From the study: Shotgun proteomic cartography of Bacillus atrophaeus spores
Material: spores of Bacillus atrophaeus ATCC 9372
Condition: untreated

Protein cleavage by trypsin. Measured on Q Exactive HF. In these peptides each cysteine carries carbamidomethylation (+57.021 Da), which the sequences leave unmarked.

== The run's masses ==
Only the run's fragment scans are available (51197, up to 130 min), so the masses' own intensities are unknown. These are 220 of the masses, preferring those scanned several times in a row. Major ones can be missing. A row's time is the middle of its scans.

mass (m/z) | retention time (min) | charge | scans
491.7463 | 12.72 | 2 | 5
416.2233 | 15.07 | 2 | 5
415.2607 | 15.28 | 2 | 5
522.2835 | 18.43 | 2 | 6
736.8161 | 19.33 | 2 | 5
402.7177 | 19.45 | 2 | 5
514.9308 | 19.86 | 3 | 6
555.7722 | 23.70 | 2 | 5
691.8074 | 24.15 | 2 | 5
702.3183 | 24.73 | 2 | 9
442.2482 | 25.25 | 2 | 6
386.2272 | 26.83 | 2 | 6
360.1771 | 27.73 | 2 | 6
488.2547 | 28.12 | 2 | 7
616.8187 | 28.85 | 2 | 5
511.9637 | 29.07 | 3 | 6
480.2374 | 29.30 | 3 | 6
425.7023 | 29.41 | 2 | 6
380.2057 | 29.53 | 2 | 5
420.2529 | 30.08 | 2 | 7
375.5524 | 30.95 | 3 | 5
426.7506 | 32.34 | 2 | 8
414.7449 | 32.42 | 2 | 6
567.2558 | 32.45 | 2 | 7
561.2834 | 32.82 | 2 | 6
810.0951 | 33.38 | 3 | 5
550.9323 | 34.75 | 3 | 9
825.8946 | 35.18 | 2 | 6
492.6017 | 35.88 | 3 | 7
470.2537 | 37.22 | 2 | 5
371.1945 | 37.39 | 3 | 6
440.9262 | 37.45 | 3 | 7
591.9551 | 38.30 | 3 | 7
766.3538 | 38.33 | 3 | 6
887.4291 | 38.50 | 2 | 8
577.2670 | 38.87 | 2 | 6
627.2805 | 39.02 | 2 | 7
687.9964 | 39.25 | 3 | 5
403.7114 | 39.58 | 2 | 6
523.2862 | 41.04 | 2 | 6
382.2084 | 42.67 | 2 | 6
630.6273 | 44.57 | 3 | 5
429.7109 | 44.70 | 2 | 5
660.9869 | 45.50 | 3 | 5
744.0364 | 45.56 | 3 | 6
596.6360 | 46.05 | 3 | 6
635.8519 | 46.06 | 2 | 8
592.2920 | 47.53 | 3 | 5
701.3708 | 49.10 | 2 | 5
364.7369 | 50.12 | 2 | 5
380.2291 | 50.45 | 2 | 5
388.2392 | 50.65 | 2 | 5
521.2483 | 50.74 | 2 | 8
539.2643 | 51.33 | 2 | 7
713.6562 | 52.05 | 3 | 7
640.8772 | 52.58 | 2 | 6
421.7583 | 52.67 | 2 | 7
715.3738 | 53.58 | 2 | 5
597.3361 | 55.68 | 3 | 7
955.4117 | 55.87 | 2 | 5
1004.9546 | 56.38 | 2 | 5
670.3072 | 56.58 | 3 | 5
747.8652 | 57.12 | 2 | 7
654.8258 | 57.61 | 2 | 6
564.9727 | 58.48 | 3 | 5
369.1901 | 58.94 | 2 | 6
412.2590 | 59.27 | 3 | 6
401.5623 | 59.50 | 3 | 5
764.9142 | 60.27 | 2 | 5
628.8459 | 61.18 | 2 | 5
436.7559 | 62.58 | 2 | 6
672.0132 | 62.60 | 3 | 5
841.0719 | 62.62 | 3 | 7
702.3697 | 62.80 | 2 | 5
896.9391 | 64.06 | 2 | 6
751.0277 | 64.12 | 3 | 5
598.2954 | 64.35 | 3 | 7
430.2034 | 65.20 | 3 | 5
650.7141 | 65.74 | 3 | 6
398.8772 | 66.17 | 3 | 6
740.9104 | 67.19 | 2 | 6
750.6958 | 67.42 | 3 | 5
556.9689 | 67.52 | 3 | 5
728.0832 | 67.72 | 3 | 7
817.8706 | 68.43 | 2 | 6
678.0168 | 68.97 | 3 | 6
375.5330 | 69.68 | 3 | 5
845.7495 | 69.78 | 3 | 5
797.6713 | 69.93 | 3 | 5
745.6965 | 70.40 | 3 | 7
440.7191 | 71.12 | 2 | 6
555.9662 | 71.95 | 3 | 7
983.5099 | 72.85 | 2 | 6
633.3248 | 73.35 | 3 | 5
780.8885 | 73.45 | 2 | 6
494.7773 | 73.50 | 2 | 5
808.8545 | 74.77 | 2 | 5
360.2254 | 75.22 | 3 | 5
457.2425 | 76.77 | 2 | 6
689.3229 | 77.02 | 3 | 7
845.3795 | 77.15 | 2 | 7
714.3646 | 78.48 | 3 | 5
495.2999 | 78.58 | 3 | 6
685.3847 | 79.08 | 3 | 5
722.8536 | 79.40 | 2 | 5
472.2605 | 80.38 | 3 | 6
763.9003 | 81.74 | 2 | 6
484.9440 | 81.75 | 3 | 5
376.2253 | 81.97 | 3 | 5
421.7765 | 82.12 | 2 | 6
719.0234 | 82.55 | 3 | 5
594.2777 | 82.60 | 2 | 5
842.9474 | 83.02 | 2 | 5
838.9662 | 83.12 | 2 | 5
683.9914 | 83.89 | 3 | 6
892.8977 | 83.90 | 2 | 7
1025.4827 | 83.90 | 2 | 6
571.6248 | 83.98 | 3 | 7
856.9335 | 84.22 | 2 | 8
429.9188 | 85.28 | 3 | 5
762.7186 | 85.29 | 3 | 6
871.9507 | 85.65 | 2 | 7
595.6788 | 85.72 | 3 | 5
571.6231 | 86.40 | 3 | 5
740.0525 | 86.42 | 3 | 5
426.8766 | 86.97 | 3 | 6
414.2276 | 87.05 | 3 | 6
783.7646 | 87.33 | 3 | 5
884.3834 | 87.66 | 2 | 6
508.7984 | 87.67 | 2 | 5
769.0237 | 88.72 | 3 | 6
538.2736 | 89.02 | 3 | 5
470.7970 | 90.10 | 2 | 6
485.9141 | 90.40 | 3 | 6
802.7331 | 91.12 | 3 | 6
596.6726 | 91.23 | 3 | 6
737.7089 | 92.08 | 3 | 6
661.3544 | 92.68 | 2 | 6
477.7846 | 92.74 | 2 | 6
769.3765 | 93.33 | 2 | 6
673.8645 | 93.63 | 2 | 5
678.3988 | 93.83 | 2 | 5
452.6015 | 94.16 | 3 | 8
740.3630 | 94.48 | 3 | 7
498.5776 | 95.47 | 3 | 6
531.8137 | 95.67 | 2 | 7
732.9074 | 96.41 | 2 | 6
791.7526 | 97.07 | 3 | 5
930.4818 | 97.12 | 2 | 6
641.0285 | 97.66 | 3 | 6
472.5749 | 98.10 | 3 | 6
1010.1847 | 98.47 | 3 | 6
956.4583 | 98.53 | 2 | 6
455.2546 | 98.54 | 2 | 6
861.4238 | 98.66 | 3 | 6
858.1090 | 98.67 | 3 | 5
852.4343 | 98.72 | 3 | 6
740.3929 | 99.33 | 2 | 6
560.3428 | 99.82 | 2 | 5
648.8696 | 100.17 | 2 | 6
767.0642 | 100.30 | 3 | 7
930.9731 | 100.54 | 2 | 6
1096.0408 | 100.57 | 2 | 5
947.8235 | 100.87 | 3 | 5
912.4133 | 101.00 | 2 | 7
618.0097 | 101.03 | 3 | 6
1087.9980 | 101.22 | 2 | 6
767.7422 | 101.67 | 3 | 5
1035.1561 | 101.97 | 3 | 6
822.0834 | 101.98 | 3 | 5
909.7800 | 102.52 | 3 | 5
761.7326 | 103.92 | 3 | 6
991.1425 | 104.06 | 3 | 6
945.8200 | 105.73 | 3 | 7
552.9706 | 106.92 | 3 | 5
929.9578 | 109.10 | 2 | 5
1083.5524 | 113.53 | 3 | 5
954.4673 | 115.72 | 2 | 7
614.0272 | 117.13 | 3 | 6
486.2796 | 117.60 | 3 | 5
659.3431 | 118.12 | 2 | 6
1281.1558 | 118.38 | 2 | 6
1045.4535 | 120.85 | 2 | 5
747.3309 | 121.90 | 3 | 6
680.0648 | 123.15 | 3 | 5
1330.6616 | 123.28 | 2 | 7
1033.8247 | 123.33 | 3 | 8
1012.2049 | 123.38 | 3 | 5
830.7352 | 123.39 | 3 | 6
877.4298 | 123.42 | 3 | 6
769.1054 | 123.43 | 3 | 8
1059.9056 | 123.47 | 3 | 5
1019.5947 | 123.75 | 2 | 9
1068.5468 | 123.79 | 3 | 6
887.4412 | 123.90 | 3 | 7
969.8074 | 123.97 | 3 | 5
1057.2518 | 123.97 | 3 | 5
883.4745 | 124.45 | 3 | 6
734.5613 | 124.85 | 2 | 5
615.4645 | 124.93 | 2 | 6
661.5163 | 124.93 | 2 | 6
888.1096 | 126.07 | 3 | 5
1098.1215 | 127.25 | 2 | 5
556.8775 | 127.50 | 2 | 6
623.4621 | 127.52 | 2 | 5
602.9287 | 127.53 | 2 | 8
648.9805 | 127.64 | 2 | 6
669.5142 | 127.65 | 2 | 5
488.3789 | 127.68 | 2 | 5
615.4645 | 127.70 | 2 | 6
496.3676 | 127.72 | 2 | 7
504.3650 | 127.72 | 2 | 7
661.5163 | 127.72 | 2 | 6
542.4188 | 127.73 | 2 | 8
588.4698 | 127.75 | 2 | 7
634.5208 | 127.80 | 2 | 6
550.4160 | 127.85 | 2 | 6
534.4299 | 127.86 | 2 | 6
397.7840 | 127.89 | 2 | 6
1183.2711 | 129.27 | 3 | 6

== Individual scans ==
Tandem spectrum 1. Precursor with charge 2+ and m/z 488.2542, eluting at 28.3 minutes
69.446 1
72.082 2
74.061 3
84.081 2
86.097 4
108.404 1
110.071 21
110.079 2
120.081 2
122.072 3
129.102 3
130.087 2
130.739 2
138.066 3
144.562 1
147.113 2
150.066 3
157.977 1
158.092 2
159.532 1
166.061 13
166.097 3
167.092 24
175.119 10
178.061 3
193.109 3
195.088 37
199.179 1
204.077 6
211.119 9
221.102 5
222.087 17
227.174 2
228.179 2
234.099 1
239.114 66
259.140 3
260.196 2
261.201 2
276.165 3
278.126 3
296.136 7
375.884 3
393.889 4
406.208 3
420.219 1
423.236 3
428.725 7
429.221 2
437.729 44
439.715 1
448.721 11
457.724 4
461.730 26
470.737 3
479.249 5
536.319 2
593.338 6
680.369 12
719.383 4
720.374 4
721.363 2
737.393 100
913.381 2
Rank 1: THGSGLFTR
Conf.: 0.99
From: Polyribonucleotide nucleotidyltransferase (pnp, A0ABM5LWP3)
Peaks accounted for: 74.061 [a1], 86.097 [immonium L/I], 110.071 [immonium H], 120.081 [immonium F], 158.092 [y1-NH3], 167.092 [int(HG-CO)], 175.119 [y1], 195.088 [int(HG)], 211.119 [a2], 221.102 [b2-H2O], 239.114 [b2], 259.140 [y2-NH3], 276.165 [y2], 278.126 [b3-H2O], 296.136 [b3], 406.208 [y3-NH3], 423.236 [y3], 428.725 [y8-H2O++], 429.221 [y8-NH3++], 437.729 [y8++], 479.249 [precursor-H2O++], 536.319 [y4], 593.338 [y5], 680.369 [y6], 719.383 [y7-H2O], 720.374 [y7-NH3], 737.393 [y7]

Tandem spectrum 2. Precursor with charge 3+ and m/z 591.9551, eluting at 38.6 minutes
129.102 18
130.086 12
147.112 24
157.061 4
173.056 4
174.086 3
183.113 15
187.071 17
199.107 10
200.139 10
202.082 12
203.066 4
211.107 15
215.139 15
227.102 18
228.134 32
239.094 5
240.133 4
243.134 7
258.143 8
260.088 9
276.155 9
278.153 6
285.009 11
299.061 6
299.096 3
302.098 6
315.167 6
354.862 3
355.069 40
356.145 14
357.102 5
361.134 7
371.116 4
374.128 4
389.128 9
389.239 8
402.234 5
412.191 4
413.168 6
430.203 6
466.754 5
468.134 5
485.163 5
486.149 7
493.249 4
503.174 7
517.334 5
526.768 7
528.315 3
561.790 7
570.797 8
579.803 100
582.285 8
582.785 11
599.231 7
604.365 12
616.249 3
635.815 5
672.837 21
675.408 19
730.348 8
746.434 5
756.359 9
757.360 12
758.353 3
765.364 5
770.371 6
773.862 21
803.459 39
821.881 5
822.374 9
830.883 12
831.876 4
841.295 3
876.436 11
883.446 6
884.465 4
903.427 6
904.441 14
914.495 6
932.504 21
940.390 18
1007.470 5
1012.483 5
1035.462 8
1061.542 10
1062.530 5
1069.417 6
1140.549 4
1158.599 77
Rank 1: INSDGEPEEGAASKIEK
Conf.: 0.99
From: Oligopeptide ABC transporter (Binding lipoprotein) (BATR1942_03350, A0ABM5LUU7)
Peaks accounted for: 129.102 [y1-H2O], 130.086 [y1-NH3], 147.112 [y1], 173.056 [int(DG)], 174.086 [int(NS-CO)], 187.071 [int(GE)], 199.107 [int(EP-CO)], 200.139 [a2], 202.082 [int(NS)], 203.066 [int(SD)], 211.107 [b2-NH3], 215.139 [int(IE-CO)], 227.102 [int(EP)], 228.134 [b2], 243.134 [int(IE)], 258.143 [y2-H2O], 260.088 [int(SDG)], 276.155 [y2], 302.098 [int(DGE)], 315.167 [b3], 356.145 [int(EPE)], 374.128 [int(NSDG)], 389.128 [int(SDGE)], 389.239 [y3], 402.234 [y8++], 413.168 [b4-NH3], 466.754 [y9++], 517.334 [y4], 570.797 [y11-H2O++], 579.803 [y11++], 599.231 [b6-NH3], 604.365 [y5], 616.249 [b6], 635.815 [y12-NH3++], 672.837 [y13++], 675.408 [y6], 730.348 [y14++], 746.434 [y7], 773.862 [y15++], 803.459 [y8], 821.881 [y16-H2O++], 822.374 [y16-NH3++], 830.883 [y16++], 914.495 [y9-H2O], 932.504 [y9], 1061.542 [y10], 1158.599 [y11]

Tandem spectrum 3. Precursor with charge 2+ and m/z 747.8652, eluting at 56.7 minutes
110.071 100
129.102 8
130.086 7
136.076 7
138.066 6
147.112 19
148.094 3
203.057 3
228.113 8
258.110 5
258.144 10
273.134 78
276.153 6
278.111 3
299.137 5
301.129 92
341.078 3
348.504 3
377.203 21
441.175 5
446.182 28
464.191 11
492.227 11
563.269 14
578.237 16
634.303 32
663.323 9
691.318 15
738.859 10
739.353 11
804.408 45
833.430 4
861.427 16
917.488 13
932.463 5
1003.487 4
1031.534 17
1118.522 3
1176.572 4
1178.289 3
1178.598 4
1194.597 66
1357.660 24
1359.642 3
Rank 1: HYYNIGIAADTEK
Conf.: 0.99
From: Dihydrolipoamide acetyltransferase component of pyruvate dehydrogenase complex (BATR1942_05070, A0ABM5LW19)
Peaks accounted for: 110.071 [immonium H], 129.102 [y1-H2O], 130.086 [y1-NH3], 136.076 [immonium Y], 147.112 [y1], 258.144 [y2-H2O], 273.134 [a2], 276.153 [y2], 278.111 [int(YN)], 301.129 [b2], 377.203 [y3], 441.175 [int(YYN)], 446.182 [b3-H2O], 464.191 [b3], 492.227 [y4], 563.269 [y5], 578.237 [b4], 634.303 [y6], 663.323 [a5], 691.318 [b5], 738.859 [precursor-H2O++], 739.353 [precursor-NH3++], 804.408 [y8], 833.430 [a7], 861.427 [b7], 917.488 [y9], 932.463 [b8], 1003.487 [b9], 1031.534 [y10], 1118.522 [b10], 1194.597 [y11], 1357.660 [y12]

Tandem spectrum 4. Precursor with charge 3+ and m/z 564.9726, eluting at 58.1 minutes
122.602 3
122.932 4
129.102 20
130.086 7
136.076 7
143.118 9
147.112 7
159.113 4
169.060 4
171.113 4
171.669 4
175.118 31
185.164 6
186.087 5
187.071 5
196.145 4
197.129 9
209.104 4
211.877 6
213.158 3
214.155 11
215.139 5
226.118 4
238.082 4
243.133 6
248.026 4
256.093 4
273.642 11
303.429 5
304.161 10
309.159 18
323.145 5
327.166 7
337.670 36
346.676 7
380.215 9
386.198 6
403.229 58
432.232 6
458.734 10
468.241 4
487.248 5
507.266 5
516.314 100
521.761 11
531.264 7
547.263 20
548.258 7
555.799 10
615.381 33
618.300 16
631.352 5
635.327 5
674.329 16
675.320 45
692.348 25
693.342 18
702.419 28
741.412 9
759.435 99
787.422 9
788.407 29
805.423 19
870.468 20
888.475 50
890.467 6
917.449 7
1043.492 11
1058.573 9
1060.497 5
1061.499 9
Rank 1: QIAHNAGLEGSVIVER
Conf.: 0.99
From: Chaperonin GroEL (groEL, A0ABM5LTA9)
Peaks accounted for: 143.118 [int(GL-CO)], 169.060 [int(EG-H2O)], 171.113 [int(GL)], 175.118 [y1], 185.164 [int(VI-CO)], 186.087 [int(NA)], 187.071 [int(EG)], 209.104 [int(AH)], 213.158 [int(VI)], 214.155 [a2], 215.139 [int(LE-CO)], 243.133 [int(LE)], 273.642 [b5-H2O++], 304.161 [y2], 309.159 [b6-H2O++], 323.145 [int(AHN)], 337.670 [b7-H2O++], 346.676 [b7++], 380.215 [y7++], 386.198 [y3-NH3], 403.229 [y3], 432.232 [b4-H2O], 458.734 [b9-H2O++], 487.248 [b10-H2O++], 516.314 [y4], 547.263 [b5-NH3], 615.381 [y5], 618.300 [b6-NH3], 635.327 [b6], 674.329 [b7-H2O], 675.320 [b7-NH3], 692.348 [b7], 702.419 [y6], 759.435 [y7], 787.422 [b8-H2O], 788.407 [b8-NH3], 805.423 [b8], 870.468 [y8-H2O], 888.475 [y8], 917.449 [b9-NH3], 1058.573 [y10], 1061.499 [b11-NH3]

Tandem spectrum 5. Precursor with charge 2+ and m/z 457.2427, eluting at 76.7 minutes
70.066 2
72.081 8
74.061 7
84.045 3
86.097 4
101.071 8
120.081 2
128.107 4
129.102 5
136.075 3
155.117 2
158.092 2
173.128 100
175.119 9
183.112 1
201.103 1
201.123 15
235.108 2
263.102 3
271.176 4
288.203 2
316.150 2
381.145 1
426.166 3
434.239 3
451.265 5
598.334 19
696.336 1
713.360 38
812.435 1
Rank 1: TVDFYLR
Conf.: 0.99
From: Electron carrier protein (BATR1942_02915, A0ABN3Z7X8)
Peaks accounted for: 72.081 [immonium V], 74.061 [a1], 86.097 [immonium L/I], 120.081 [immonium F], 136.075 [immonium Y], 158.092 [y1-NH3], 173.128 [a2], 175.119 [y1], 183.112 [b2-H2O], 201.123 [b2], 235.108 [int(DF-CO)], 263.102 [int(DF)], 271.176 [y2-NH3], 288.203 [y2], 316.150 [b3], 426.166 [int(DFY)], 434.239 [y3-NH3], 451.265 [y3], 598.334 [y4], 696.336 [y5-NH3], 713.360 [y5], 812.435 [y6]

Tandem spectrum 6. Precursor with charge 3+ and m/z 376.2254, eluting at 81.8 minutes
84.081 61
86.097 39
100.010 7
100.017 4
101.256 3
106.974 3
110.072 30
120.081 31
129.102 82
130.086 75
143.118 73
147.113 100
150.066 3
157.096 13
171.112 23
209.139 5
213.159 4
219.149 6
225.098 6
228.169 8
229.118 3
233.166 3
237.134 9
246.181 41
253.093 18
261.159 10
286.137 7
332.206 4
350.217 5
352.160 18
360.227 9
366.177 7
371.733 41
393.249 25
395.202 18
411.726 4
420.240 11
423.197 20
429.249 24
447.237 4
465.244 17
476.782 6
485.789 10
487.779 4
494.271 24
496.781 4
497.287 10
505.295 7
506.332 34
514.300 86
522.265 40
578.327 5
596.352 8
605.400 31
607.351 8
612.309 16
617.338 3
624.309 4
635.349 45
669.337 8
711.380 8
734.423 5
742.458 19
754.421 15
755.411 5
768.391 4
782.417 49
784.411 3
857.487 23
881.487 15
Rank 1: VGLDHVLFVK
Conf.: 0.99
From: 2-methylcitrate dehydratase (prpD, A0ABM5LYS3)
Peaks accounted for: 84.081 [immonium K-NH3], 86.097 [immonium L/I], 110.072 [immonium H], 120.081 [immonium F], 129.102 [a2], 130.086 [y1-NH3], 143.118 [int(GL-CO)], 147.113 [y1], 157.096 [b2], 171.112 [int(GL)], 209.139 [int(HV-CO)], 213.159 [int(VL)], 225.098 [int(DH-CO)], 228.169 [y2-H2O], 229.118 [int(LD)], 233.166 [int(LF-CO)], 237.134 [int(HV)], 246.181 [y2], 253.093 [int(DH)], 261.159 [int(LF)], 286.137 [int(GLD)], 350.217 [int(HVL)], 352.160 [int(DHV)], 360.227 [int(VLF)], 366.177 [int(LDH)], 371.733 [y6++], 393.249 [y3], 420.240 [y7-H2O++], 423.197 [int(GLDH)], 429.249 [y7++], 465.244 [int(LDHV)], 476.782 [y8-H2O++], 485.789 [y8++], 494.271 [a5], 497.287 [int(HVLF)], 505.295 [y9-H2O++], 506.332 [y4], 514.300 [y9++], 522.265 [b5], 605.400 [y5], 734.423 [b7], 742.458 [y6], 857.487 [y7], 881.487 [b8]

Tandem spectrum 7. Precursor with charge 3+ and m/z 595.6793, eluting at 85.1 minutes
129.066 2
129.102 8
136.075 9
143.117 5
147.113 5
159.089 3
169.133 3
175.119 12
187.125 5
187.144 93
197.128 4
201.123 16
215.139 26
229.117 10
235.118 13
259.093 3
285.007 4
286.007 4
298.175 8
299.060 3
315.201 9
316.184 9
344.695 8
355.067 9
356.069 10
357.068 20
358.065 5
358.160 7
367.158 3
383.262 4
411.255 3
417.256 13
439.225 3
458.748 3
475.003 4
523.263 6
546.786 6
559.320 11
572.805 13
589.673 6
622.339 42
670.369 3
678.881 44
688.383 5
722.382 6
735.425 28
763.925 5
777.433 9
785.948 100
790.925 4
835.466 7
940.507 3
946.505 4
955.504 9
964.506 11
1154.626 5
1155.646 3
Rank 1: TLTLIVVELDRDKNR
Conf.: 0.99
From: 30S ribosomal protein S1 (rpsA, A0ABN3ZBF6)
Peaks accounted for: 175.119 [y1], 187.144 [a2], 197.128 [b2-H2O], 201.123 [int(VE-CO)], 215.139 [b2], 229.117 [int(VE)], 298.175 [b3-H2O], 316.184 [b3], 344.695 [y5++], 358.160 [int(ELD)], 411.255 [b4-H2O], 417.256 [y3], 458.748 [y7++], 572.805 [y9++], 589.673 [precursor-H2O+++], 622.339 [y10++], 670.369 [y5-H2O], 678.881 [y11++], 688.383 [y5], 735.425 [y12++], 777.433 [y13-NH3++], 785.948 [y13++]

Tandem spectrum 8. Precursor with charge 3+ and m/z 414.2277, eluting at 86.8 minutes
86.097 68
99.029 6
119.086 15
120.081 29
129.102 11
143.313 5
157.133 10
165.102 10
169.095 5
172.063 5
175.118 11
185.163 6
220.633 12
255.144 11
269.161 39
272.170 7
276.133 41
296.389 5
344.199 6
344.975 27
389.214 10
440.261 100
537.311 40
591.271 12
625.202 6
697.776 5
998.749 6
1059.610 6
Rank 1: FQLSDIPPAPR
Conf.: 0.99
From: Chaperone protein DnaK (dnaK, A0ABN3ZBE7)
Peaks accounted for: 86.097 [immonium L/I], 120.081 [immonium F], 169.095 [int(PA)], 175.118 [y1], 220.633 [y4++], 255.144 [y2-NH3], 269.161 [y5++], 272.170 [y2], 276.133 [b2], 389.214 [b3], 440.261 [y4], 537.311 [y5], 591.271 [b5]

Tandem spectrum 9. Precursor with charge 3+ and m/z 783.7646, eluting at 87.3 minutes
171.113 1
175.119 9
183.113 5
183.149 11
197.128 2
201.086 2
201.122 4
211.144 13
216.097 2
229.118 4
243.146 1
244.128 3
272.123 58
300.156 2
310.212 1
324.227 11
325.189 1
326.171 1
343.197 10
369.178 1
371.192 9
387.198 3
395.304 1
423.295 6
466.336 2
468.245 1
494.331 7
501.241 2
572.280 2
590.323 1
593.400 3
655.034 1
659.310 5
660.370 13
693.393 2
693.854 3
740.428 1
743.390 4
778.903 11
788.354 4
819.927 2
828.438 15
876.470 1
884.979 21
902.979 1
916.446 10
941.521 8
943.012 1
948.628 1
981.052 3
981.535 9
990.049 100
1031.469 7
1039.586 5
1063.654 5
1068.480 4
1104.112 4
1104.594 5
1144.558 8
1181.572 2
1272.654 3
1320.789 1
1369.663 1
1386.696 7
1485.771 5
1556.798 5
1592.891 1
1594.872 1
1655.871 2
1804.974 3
Rank 1: AAEVPIIVAVNKIDKESANPDR
Conf.: 0.99
From: Translation initiation factor IF-2 (infB, A0ABM5LWF1)
Peaks accounted for: 171.113 [int(VA)], 175.119 [y1], 183.149 [int(PI-CO)], 197.128 [int(VP)], 201.086 [int(AE)], 201.122 [int(EV-CO)], 211.144 [int(PI)], 229.118 [int(EV)], 243.146 [int(NK)], 244.128 [a3], 272.123 [b3], 300.156 [int(AEV)], 310.212 [int(VPI)], 324.227 [int(PII)], 326.171 [int(EVP)], 343.197 [a4], 371.192 [b4], 387.198 [y3], 423.295 [int(VPII)], 468.245 [b5], 494.331 [int(PIIVA)], 501.241 [y4], 572.280 [y5], 593.400 [int(PIIVAV)], 659.310 [y6], 693.393 [y19+++], 693.854 [y12++], 743.390 [y13++], 778.903 [y14++], 788.354 [y7], 819.927 [y15-NH3++], 828.438 [y15++], 876.470 [y16-NH3++], 884.979 [y16++], 916.446 [y8], 941.521 [y17++], 981.052 [y18-H2O++], 981.535 [y18-NH3++], 990.049 [y18++], 1031.469 [y9], 1039.586 [y19++], 1104.112 [y20++], 1144.558 [y10], 1272.654 [y11], 1369.663 [y12-NH3], 1386.696 [y12], 1485.771 [y13], 1556.798 [y14], 1655.871 [y15]

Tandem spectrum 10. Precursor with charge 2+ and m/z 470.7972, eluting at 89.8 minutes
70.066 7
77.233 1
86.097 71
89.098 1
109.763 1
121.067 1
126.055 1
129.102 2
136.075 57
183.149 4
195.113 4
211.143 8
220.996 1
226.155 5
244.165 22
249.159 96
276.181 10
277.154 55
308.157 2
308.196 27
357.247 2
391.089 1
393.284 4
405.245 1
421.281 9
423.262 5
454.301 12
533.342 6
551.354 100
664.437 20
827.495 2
Rank 1: LYIPPLPK
Conf.: 0.99
From: Spore peptidoglycan hydrolase (BATR1942_18690, A0ABN3ZFU9)
Peaks accounted for: 70.066 [immonium P], 86.097 [immonium L/I], 129.102 [y1-H2O], 136.075 [immonium Y], 183.149 [int(IP-CO)], 195.113 [int(PP)], 211.143 [int(IP)], 226.155 [y2-H2O], 244.165 [y2], 249.159 [a2], 276.181 [y5++], 277.154 [b2], 308.196 [int(IPP)], 357.247 [y3], 405.245 [int(PPLP)], 421.281 [int(IPPL)], 454.301 [y4], 551.354 [y5], 664.437 [y6], 827.495 [y7]

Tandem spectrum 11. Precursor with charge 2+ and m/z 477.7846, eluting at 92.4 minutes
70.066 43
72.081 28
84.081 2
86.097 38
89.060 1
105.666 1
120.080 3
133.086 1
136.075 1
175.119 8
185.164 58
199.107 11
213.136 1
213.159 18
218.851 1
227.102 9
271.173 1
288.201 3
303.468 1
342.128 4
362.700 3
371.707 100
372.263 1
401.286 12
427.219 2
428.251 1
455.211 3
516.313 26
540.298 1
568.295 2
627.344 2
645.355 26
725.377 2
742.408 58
Rank 1: VLPEDLLR
Conf.: 0.99
From: ATP-dependent Clp protease ATP-binding subunit ClpX (clpX, A0ABM5LZN5)
Peaks accounted for: 70.066 [immonium P], 72.081 [immonium V], 86.097 [immonium L/I], 175.119 [y1], 185.164 [a2], 199.107 [int(PE-CO)], 213.159 [b2], 227.102 [int(PE)], 271.173 [y2-NH3], 288.201 [y2], 342.128 [int(PED)], 362.700 [y6-H2O++], 371.707 [y6++], 401.286 [y3], 428.251 [y7++], 455.211 [int(LPED)], 516.313 [y4], 568.295 [int(PEDLL)], 627.344 [y5-H2O], 645.355 [y5], 725.377 [y6-NH3], 742.408 [y6]

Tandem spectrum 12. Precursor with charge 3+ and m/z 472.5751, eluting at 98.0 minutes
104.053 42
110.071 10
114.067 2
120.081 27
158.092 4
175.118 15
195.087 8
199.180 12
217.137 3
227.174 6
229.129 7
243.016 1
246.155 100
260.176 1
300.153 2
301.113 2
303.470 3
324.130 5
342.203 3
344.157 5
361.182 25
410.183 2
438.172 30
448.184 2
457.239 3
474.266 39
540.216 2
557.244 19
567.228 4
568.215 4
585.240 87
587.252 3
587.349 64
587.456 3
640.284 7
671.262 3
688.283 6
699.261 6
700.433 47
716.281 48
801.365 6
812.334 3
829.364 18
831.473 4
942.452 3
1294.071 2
Rank 1: HGENFMILLDAR
Conf.: 0.99
From: Small ribosomal subunit protein uS4 (rpsD, A0ABM5LZZ5)
Peaks accounted for: 104.053 [immonium M], 110.071 [immonium H], 120.081 [immonium F], 158.092 [y1-NH3], 175.118 [y1], 195.087 [b2], 199.180 [int(IL-CO)], 227.174 [int(IL)], 229.129 [y2-NH3], 246.155 [y2], 300.153 [int(LDA)], 301.113 [int(GEN)], 324.130 [b3], 342.203 [y6-NH3++], 344.157 [y3-NH3], 361.182 [y3], 438.172 [b4], 448.184 [int(GENF)], 457.239 [y4-NH3], 474.266 [y4], 557.244 [a5], 567.228 [b5-H2O], 568.215 [b5-NH3], 585.240 [b5], 587.349 [y5], 688.283 [a6], 700.433 [y6], 716.281 [b6], 801.365 [a7], 812.334 [b7-NH3], 829.364 [b7], 831.473 [y7], 942.452 [b8]

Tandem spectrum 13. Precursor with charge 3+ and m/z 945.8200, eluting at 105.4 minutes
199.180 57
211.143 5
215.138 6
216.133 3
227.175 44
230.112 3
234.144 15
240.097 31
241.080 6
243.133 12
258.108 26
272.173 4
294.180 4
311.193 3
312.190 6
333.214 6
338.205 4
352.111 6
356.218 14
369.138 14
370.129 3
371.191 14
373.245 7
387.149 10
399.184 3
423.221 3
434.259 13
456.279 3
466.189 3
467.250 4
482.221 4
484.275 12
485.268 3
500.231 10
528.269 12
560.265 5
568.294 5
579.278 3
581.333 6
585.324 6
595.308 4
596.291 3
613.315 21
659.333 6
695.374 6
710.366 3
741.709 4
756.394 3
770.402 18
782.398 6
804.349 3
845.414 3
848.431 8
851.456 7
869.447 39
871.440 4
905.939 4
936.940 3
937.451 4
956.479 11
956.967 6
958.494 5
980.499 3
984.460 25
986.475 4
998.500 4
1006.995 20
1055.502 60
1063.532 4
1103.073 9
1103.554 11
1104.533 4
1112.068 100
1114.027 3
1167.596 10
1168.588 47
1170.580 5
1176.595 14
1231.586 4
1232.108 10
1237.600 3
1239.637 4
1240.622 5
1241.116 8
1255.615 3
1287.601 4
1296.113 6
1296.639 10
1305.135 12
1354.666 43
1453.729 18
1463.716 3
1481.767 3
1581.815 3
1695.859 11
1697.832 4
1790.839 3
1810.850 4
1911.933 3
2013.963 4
Rank 1: LLEQEPITTDGGKVWIADSSNFTVSK
Conf.: 0.99
From: Oxalate decarboxylase (BATR1942_14555, A0ABN3ZFJ5)
Peaks accounted for: 199.180 [a2], 211.143 [int(PI)], 215.138 [int(IT)], 216.133 [y2-H2O], 227.175 [b2], 230.112 [int(EQ-CO)], 234.144 [y2], 240.097 [int(EQ-H2O)], 243.133 [int(LE)], 258.108 [int(EQ)], 294.180 [int(PIT-H2O)], 312.190 [int(PIT)], 333.214 [y3], 338.205 [b3-H2O], 356.218 [b3], 369.138 [int(EQE-H2O)], 371.191 [int(LEQ)], 387.149 [int(EQE)], 434.259 [y4], 456.279 [a4], 467.250 [b4-NH3], 484.275 [b4], 500.231 [int(LEQE)], 581.333 [y5], 585.324 [a5], 595.308 [b5-H2O], 596.291 [b5-NH3], 613.315 [b5], 695.374 [y6], 710.366 [b6], 782.398 [y7], 848.431 [y16++], 869.447 [y8], 905.939 [y17++], 956.479 [y18++], 984.460 [y9], 998.500 [y19-NH3++], 1006.995 [y19++], 1055.502 [y10], 1063.532 [y20++], 1103.073 [y21-H2O++], 1103.554 [y21-NH3++], 1112.068 [y21++], 1167.596 [y22-H2O++], 1168.588 [y11], 1176.595 [y22++], 1232.108 [y23-NH3++], 1237.600 [b12-NH3], 1240.622 [y23++], 1241.116 [y23++ isotope], 1296.113 [y24-H2O++], 1296.639 [y24-NH3++], 1305.135 [y24++], 1354.666 [y12], 1453.729 [y13], 1481.767 [b14], 1581.815 [y14], 1695.859 [y16], 1911.933 [y18]

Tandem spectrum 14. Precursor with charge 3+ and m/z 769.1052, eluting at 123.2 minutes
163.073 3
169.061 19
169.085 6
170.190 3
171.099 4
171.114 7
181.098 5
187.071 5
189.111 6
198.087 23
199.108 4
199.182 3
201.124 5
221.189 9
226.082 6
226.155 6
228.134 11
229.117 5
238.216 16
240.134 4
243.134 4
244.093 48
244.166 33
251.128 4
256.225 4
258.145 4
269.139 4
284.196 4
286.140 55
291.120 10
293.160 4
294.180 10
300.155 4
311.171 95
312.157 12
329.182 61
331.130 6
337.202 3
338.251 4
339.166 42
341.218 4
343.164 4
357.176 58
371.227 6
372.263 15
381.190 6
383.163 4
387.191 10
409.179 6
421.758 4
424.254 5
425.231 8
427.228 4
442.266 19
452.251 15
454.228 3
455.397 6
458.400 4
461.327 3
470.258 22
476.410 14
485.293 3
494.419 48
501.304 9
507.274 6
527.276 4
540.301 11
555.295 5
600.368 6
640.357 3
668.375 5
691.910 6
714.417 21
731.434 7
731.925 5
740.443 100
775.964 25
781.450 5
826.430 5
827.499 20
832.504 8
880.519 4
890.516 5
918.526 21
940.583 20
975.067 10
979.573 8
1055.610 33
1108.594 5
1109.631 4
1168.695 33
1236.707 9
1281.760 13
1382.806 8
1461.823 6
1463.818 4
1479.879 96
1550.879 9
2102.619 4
Rank 1: EGGILGDLAPTLLDLLNVEKPK
Conf.: 0.99
From: 2,3-bisphosphoglycerate-independent phosphoglycerate mutase (gpmI, A0ABN3ZDW6)
Peaks accounted for: 169.061 [b2-H2O], 171.114 [int(GI)], 181.098 [int(PT-H2O)], 187.071 [b2], 199.108 [int(PT)], 201.124 [int(DL-CO)], 226.082 [b3-H2O], 226.155 [y2-H2O], 228.134 [int(LN)], 229.117 [int(DL)], 240.134 [int(EK-H2O)], 244.093 [b3], 244.166 [y2], 258.145 [int(EK)], 284.196 [int(GIL)], 286.140 [int(LGD)], 300.155 [int(DLA)], 329.182 [a4], 339.166 [b4-H2O], 341.218 [int(LLN)], 343.164 [int(NVE)], 357.176 [b4], 372.263 [y3], 442.266 [a5], 452.251 [b5-H2O], 470.258 [b5], 501.304 [y4], 527.276 [b6], 540.301 [int(PTLLD)], 600.368 [y5], 691.910 [y12++], 714.417 [y6], 731.434 [y13-H2O++], 731.925 [y13-NH3++], 740.443 [y13++], 775.964 [y14++], 826.430 [b9], 827.499 [y7], 832.504 [y15++], 918.526 [y17++], 940.583 [y8], 975.067 [y18++], 1055.610 [y9], 1168.695 [y10], 1281.760 [y11], 1382.806 [y12], 1479.879 [y13]

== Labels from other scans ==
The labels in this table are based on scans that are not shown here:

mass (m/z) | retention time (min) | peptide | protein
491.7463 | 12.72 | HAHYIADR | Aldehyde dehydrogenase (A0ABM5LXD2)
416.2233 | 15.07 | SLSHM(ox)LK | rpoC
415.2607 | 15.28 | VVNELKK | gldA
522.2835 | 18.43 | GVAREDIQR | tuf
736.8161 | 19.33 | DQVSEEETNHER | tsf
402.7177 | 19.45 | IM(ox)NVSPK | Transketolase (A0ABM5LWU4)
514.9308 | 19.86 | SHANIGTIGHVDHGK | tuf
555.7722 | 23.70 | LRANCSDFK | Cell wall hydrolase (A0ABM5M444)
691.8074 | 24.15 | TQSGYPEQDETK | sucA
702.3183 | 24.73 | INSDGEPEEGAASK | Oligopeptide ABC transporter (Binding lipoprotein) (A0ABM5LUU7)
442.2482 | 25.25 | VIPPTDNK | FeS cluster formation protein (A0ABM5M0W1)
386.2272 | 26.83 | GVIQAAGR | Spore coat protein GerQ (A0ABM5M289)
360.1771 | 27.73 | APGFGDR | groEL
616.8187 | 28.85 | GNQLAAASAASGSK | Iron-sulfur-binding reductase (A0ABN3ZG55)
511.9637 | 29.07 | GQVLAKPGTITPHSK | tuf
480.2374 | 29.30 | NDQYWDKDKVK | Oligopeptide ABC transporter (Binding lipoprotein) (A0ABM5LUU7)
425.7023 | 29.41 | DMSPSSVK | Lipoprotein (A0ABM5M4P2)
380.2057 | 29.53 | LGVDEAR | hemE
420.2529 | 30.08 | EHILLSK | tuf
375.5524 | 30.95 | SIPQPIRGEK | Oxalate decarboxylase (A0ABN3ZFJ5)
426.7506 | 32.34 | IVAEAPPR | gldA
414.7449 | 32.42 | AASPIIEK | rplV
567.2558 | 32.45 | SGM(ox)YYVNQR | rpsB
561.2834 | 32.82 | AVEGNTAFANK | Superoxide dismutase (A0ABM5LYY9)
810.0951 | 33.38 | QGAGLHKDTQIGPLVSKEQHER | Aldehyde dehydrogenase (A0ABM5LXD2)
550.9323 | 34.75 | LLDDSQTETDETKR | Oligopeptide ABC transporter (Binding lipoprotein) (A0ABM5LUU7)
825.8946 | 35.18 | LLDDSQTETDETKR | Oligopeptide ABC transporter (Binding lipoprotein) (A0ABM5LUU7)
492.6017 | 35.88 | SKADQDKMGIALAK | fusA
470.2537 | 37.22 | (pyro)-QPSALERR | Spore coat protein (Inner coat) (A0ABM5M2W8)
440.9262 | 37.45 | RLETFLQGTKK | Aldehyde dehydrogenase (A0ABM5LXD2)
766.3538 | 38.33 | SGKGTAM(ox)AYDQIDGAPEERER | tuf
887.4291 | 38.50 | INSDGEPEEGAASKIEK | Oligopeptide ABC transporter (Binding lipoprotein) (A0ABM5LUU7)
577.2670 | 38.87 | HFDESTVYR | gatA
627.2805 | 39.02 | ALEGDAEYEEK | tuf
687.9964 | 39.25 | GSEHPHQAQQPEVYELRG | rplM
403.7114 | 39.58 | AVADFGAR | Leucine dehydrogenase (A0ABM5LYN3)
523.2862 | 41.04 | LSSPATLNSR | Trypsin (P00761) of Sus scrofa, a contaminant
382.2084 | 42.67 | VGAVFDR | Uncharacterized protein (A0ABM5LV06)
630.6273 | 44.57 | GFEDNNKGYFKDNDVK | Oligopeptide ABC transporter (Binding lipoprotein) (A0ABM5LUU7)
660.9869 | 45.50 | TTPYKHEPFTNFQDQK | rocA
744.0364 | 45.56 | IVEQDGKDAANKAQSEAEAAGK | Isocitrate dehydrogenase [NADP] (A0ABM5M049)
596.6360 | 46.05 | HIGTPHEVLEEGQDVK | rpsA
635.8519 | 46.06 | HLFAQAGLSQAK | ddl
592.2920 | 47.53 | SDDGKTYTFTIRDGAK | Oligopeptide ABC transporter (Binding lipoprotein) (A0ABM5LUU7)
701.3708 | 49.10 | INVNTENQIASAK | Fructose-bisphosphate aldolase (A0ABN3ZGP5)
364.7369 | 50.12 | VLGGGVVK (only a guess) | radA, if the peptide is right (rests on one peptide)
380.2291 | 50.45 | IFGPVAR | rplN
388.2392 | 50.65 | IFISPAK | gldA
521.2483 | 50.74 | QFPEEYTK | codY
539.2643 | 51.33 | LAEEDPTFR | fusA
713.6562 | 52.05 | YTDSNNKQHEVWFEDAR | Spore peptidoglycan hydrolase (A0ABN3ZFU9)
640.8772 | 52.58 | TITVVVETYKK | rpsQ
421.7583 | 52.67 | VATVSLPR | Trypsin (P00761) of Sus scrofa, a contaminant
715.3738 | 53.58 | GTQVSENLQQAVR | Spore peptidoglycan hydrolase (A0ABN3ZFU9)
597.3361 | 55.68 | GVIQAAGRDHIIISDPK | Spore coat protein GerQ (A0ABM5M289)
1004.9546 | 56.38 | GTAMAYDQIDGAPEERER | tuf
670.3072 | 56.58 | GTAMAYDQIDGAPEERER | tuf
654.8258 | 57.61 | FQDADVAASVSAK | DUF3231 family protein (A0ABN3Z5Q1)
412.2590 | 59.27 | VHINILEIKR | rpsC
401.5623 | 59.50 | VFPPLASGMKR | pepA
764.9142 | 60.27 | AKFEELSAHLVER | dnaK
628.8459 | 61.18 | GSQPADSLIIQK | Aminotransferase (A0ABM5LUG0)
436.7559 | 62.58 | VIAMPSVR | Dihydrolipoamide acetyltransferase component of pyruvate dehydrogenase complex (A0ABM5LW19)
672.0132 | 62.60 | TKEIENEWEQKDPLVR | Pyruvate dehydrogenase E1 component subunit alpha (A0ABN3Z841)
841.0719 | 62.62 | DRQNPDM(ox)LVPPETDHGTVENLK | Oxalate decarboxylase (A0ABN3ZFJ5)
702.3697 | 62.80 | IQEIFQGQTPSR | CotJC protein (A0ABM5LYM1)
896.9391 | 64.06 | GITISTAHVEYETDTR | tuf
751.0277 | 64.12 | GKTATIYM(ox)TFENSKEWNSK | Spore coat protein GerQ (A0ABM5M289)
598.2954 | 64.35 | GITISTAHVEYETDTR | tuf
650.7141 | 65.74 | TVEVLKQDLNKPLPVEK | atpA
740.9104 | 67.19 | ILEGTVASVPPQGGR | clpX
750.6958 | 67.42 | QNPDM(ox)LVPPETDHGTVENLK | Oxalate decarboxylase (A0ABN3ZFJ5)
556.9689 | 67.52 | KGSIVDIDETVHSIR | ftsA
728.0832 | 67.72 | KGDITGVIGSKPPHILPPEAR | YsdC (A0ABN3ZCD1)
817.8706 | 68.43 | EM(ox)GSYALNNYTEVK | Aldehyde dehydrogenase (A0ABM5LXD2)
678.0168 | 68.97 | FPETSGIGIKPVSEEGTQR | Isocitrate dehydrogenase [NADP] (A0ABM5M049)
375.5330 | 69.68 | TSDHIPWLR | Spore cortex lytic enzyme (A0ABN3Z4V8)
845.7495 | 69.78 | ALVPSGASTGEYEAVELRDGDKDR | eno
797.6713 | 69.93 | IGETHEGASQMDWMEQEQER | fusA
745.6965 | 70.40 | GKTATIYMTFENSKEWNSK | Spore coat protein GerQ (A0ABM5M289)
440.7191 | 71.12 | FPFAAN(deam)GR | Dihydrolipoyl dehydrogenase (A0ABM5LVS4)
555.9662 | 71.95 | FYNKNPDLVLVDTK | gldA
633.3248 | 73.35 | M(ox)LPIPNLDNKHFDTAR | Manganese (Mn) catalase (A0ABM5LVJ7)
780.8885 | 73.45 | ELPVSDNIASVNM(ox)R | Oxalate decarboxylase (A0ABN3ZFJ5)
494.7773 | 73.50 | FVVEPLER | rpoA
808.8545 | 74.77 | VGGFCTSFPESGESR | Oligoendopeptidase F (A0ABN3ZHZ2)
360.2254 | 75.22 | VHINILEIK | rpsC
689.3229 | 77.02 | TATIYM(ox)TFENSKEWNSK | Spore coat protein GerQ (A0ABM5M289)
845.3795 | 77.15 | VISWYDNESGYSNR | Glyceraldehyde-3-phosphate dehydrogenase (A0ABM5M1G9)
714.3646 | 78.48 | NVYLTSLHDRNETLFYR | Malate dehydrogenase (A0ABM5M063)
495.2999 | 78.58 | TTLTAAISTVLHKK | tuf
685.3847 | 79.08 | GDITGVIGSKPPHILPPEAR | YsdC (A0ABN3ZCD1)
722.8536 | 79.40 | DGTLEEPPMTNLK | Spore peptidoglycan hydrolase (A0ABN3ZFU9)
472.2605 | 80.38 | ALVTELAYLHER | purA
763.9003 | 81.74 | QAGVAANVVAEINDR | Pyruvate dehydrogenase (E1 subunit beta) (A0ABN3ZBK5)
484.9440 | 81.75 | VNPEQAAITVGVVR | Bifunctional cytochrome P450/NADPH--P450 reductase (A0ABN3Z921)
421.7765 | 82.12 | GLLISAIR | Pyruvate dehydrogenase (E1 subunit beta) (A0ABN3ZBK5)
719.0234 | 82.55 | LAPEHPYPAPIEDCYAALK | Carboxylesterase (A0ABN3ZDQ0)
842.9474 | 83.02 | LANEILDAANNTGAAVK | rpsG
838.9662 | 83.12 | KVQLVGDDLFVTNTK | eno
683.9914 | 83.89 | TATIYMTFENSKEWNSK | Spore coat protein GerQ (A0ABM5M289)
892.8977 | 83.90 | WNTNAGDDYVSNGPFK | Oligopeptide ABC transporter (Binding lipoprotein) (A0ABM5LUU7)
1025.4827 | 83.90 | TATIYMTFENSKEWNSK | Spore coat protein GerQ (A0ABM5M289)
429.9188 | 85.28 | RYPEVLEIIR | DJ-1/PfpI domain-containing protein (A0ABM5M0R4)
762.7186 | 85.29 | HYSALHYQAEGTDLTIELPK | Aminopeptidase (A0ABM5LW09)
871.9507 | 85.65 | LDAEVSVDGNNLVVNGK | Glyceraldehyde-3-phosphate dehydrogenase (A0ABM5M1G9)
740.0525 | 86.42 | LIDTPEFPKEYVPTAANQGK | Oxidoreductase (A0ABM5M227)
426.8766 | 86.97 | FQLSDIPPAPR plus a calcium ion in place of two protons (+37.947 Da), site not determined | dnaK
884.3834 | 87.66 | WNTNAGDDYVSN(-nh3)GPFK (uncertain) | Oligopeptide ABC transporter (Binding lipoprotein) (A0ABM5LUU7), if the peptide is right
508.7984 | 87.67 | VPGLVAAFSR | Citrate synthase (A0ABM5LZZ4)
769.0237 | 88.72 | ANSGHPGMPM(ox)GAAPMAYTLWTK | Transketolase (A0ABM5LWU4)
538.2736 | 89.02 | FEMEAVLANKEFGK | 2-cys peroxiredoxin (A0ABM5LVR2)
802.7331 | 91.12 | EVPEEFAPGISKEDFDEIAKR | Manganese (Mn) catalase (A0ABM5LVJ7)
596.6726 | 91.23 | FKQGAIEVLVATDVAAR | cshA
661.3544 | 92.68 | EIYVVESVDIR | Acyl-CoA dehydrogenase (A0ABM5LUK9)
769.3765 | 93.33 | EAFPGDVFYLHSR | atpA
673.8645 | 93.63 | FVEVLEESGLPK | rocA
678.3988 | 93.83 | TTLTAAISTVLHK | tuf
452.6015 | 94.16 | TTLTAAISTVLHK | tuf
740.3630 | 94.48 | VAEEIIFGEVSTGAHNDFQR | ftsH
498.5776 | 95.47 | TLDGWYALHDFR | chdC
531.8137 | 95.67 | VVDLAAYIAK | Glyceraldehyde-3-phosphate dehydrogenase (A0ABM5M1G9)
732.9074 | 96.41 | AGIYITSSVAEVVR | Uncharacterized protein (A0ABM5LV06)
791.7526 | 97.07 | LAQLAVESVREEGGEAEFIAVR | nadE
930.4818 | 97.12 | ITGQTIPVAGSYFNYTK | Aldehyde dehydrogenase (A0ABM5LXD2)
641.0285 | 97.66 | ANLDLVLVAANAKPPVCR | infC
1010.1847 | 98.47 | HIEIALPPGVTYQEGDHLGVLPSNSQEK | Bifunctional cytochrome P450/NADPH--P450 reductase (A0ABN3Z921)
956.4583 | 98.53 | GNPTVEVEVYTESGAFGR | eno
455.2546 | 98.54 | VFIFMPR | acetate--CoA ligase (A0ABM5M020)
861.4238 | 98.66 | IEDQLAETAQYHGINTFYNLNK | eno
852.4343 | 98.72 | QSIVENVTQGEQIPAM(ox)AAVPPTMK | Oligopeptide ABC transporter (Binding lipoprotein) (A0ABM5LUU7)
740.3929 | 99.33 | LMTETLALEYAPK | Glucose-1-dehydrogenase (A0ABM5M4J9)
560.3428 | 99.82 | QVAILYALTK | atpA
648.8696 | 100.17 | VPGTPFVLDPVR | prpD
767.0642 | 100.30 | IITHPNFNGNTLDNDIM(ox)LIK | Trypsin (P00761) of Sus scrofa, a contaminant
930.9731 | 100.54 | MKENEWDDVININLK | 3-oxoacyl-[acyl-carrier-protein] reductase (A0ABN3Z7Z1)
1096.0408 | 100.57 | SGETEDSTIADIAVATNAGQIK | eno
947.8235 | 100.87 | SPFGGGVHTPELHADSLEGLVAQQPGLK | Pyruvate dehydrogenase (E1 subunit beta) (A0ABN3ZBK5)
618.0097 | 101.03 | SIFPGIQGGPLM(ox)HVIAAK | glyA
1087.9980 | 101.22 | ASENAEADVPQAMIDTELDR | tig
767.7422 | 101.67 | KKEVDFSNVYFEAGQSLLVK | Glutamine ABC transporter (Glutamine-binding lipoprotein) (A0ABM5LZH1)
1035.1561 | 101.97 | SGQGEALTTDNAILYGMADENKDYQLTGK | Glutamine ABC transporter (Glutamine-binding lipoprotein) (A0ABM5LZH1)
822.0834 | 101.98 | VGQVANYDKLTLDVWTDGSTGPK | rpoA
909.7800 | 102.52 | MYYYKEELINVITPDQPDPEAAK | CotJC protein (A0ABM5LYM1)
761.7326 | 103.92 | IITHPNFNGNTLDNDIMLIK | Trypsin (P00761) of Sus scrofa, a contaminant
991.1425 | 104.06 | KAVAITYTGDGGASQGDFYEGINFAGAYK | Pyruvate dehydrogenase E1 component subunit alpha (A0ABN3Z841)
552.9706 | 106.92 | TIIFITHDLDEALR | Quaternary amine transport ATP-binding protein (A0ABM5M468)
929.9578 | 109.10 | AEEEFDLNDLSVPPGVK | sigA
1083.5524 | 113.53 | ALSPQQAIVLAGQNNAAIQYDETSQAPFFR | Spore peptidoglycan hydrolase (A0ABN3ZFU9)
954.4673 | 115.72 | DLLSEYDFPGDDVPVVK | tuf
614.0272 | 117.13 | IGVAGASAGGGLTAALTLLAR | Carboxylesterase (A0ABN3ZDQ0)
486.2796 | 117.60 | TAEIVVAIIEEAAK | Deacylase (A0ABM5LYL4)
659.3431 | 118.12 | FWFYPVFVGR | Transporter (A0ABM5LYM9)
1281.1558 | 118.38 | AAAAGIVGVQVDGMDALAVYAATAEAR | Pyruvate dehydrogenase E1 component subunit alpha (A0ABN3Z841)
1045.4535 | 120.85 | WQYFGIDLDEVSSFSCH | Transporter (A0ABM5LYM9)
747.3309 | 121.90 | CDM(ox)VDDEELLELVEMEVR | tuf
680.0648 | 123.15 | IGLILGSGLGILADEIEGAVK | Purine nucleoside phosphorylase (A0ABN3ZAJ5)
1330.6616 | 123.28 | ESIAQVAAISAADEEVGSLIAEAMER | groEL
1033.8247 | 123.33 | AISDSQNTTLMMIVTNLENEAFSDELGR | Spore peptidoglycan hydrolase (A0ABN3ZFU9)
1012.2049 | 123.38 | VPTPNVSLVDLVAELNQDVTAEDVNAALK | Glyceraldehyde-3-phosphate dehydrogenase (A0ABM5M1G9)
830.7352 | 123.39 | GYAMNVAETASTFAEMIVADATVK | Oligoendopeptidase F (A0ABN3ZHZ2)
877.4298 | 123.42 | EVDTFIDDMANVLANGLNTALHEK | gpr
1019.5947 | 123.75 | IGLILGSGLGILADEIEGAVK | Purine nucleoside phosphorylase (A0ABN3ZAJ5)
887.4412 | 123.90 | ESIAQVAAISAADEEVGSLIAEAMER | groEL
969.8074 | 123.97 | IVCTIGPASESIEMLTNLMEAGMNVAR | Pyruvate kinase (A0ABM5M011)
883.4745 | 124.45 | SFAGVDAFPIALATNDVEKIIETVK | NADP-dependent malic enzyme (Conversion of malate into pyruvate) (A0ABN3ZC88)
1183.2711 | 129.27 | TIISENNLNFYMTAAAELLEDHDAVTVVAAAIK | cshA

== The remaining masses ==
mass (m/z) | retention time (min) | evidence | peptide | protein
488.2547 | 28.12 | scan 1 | THGSGLFTR | pnp
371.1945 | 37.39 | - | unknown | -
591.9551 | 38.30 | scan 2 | INSDGEPEEGAASKIEK | Oligopeptide ABC transporter (Binding lipoprotein) (A0ABM5LUU7)
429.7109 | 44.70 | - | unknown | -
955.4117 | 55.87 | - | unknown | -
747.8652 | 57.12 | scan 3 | HYYNIGIAADTEK | Dihydrolipoamide acetyltransferase component of pyruvate dehydrogenase complex (A0ABM5LW19)
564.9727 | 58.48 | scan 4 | QIAHNAGLEGSVIVER | groEL
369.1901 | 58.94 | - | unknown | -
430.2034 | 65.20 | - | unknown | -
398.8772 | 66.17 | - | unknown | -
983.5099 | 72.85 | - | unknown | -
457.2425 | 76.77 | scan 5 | TVDFYLR | Electron carrier protein (A0ABN3Z7X8)
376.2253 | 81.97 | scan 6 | VGLDHVLFVK | prpD
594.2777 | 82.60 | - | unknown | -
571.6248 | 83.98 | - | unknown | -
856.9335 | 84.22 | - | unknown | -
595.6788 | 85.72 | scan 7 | TLTLIVVELDRDKNR | rpsA
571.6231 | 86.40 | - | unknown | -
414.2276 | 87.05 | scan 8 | FQLSDIPPAPR | dnaK
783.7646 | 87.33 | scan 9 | AAEVPIIVAVNKIDKESANPDR | infB
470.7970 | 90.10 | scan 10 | LYIPPLPK | Spore peptidoglycan hydrolase (A0ABN3ZFU9)
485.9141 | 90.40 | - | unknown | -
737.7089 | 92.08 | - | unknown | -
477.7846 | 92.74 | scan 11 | VLPEDLLR | clpX
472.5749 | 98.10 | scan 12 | HGENFMILLDAR | rpsD
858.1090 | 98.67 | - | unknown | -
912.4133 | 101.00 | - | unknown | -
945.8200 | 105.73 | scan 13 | LLEQEPITTDGGKVWIADSSNFTVSK | Oxalate decarboxylase (A0ABN3ZFJ5)
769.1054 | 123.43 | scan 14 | EGGILGDLAPTLLDLLNVEKPK | gpmI
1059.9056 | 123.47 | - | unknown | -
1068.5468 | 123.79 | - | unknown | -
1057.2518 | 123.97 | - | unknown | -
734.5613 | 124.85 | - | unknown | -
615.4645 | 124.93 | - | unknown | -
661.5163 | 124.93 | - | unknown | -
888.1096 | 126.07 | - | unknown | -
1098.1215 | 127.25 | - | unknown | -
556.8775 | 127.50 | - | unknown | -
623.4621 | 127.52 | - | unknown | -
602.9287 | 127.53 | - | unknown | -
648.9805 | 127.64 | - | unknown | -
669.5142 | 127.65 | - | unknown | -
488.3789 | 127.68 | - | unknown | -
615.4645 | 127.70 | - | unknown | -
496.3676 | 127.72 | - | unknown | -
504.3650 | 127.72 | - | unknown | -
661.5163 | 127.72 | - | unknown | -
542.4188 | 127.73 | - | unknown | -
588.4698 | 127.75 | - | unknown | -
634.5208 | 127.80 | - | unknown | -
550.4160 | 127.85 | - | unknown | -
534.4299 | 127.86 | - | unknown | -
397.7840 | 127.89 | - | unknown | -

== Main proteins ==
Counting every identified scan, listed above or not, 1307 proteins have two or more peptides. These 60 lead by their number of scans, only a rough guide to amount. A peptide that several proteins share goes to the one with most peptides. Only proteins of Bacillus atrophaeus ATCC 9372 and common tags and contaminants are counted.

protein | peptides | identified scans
Elongation factor Tu (tuf, A0ABN3ZL50) | 51 | 534
Oligopeptide ABC transporter (Binding lipoprotein) (BATR1942_03350, A0ABM5LUU7) | 75 | 458
DNA-directed RNA polymerase subunit beta' (rpoC, A0ABM5M3F4) | 119 | 377
Chaperonin GroEL (groEL, A0ABM5LTA9) | 58 | 350
Elongation factor G (fusA, A0ABN3ZF15) | 63 | 342
DNA-directed RNA polymerase subunit beta (rpoB, A0ABM5M3Q1) | 98 | 303
ClpC (BATR1942_19040, A0ABN3ZFB9) | 89 | 288
Aldehyde dehydrogenase (BATR1942_08325, A0ABM5LXD2) | 48 | 264
Spore peptidoglycan hydrolase (BATR1942_18690, A0ABN3ZFU9) | 35 | 228
Bifunctional cytochrome P450/NADPH--P450 reductase (BATR1942_01195, A0ABN3Z921) | 71 | 223
Chaperone protein DnaK (dnaK, A0ABN3ZBE7) | 54 | 199
1-pyrroline-5-carboxylate dehydrogenase (rocA, A0ABM5M4L2) | 44 | 185
Transketolase (BATR1942_06975, A0ABM5LWU4) | 50 | 182
Enolase (eno, A0ABN3ZFQ3) | 36 | 180
DEAD-box ATP-dependent RNA helicase CshA (cshA, A0ABM5M4I0) | 38 | 177
Polyribonucleotide nucleotidyltransferase (pnp, A0ABM5LWP3) | 68 | 176
Spore membrane component (BATR1942_09340, A0ABM5LYI6) | 56 | 174
Elongation factor Ts (tsf, A0ABM5LWE4) | 39 | 172
Pyruvate carboxylase (BATR1942_05205, A0ABM5LVT0) | 73 | 171
Oxalate decarboxylase (BATR1942_14555, A0ABN3ZFJ5) | 26 | 171
Glyceraldehyde-3-phosphate dehydrogenase (BATR1942_14955, A0ABM5M1G9) | 25 | 163
Glycerol-3-phosphate dehydrogenase (BATR1942_02250, A0ABM5LUL1) | 59 | 162
Uncharacterized protein (BATR1942_03655, A0ABM5LV06) | 49 | 161
Ribonuclease J (rnj, A0ABM5LVU7) | 46 | 156
Inosine-5'-monophosphate dehydrogenase (guaB, A0ABM5M3C1) | 48 | 155
ATP synthase subunit beta (atpD, A0ABM5M1Y4) | 35 | 152
acetate--CoA ligase (BATR1942_12650, A0ABM5M020) | 46 | 150
Malonate-semialdehyde dehydrogenase (iolA, A0ABN3Z6U2) | 44 | 148
Dihydrolipoyl dehydrogenase (BATR1942_05075, A0ABM5LVS4) | 31 | 148
Ribonuclease R (rnr, A0ABM5M0Y5) | 61 | 146
ATP-dependent zinc metalloprotease FtsH (ftsH, A0ABN3ZFS3) | 47 | 146
Dihydrolipoamide acetyltransferase component of pyruvate dehydrogenase complex (BATR1942_05070, A0ABM5LW19) | 44 | 146
Pyruvate kinase (BATR1942_12375, A0ABM5M011) | 38 | 145
Malate dehydrogenase (BATR1942_12745, A0ABM5M063) | 44 | 138
Oligopeptidase F (BATR1942_03410, A0ABM5LV82) | 43 | 132
Trigger factor (tig, A0ABM5LZT8) | 36 | 128
Translation initiation factor IF-2 (infB, A0ABM5LWF1) | 50 | 127
2-methylcitrate dehydratase (prpD, A0ABM5LYS3) | 34 | 127
Small ribosomal subunit protein uS3 (rpsC, A0ABM5M3U0) | 32 | 127
6-phospho-beta-glucosidase (BATR1942_17235, A0ABM5M2X5) | 39 | 124
Glycerol dehydrogenase (gldA, A0ABM5LTC0) | 24 | 124
2-oxoglutarate dehydrogenase E1 component (sucA, A0ABM5LXN8) | 51 | 123
Pyruvate dehydrogenase E1 component subunit alpha (BATR1942_05060, A0ABN3Z841) | 33 | 123
ATP synthase subunit alpha (atpA, A0ABM5M297) | 30 | 123
30S ribosomal protein S1 (rpsA, A0ABN3ZBF6) | 38 | 122
Phosphoglycerate kinase (pgk, A0ABM5M189) | 36 | 122
Isocitrate dehydrogenase [NADP] (BATR1942_12350, A0ABM5M049) | 37 | 120
FeS cluster formation protein (BATR1942_14250, A0ABM5M0W1) | 34 | 120
Manganese (Mn) catalase (BATR1942_04810, A0ABM5LVJ7) | 24 | 120
Aconitate hydratase (BATR1942_07030, A0ABM5LX00) | 53 | 118
Small ribosomal subunit protein uS2 (rpsB, A0ABM5LWD6) | 29 | 118
Glucose-1-dehydrogenase (BATR1942_20675, A0ABM5M4J9) | 28 | 118
Succinate--CoA ligase [ADP-forming] subunit beta (sucC, A0ABN3Z9V8) | 37 | 116
Pyruvate dehydrogenase (E1 subunit beta) (BATR1942_05065, A0ABN3ZBK5) | 25 | 114
Acyl-CoA dehydrogenase (BATR1942_02810, A0ABM5LUK9) | 42 | 113
Processing protease (BATR1942_06235, A0ABM5LWW2) | 33 | 113
ATP-dependent Clp protease ATP-binding subunit ClpX (clpX, A0ABM5LZN5) | 33 | 113
Oligoendopeptidase F (BATR1942_14395, A0ABN3ZHZ2) | 44 | 112
Aspartyl/glutamyl-tRNA(Asn/Gln) amidotransferase subunit B (gatB, A0ABM5LTF7) | 39 | 111
Isoleucine--tRNA ligase (ileS, A0ABM5LW45) | 53 | 110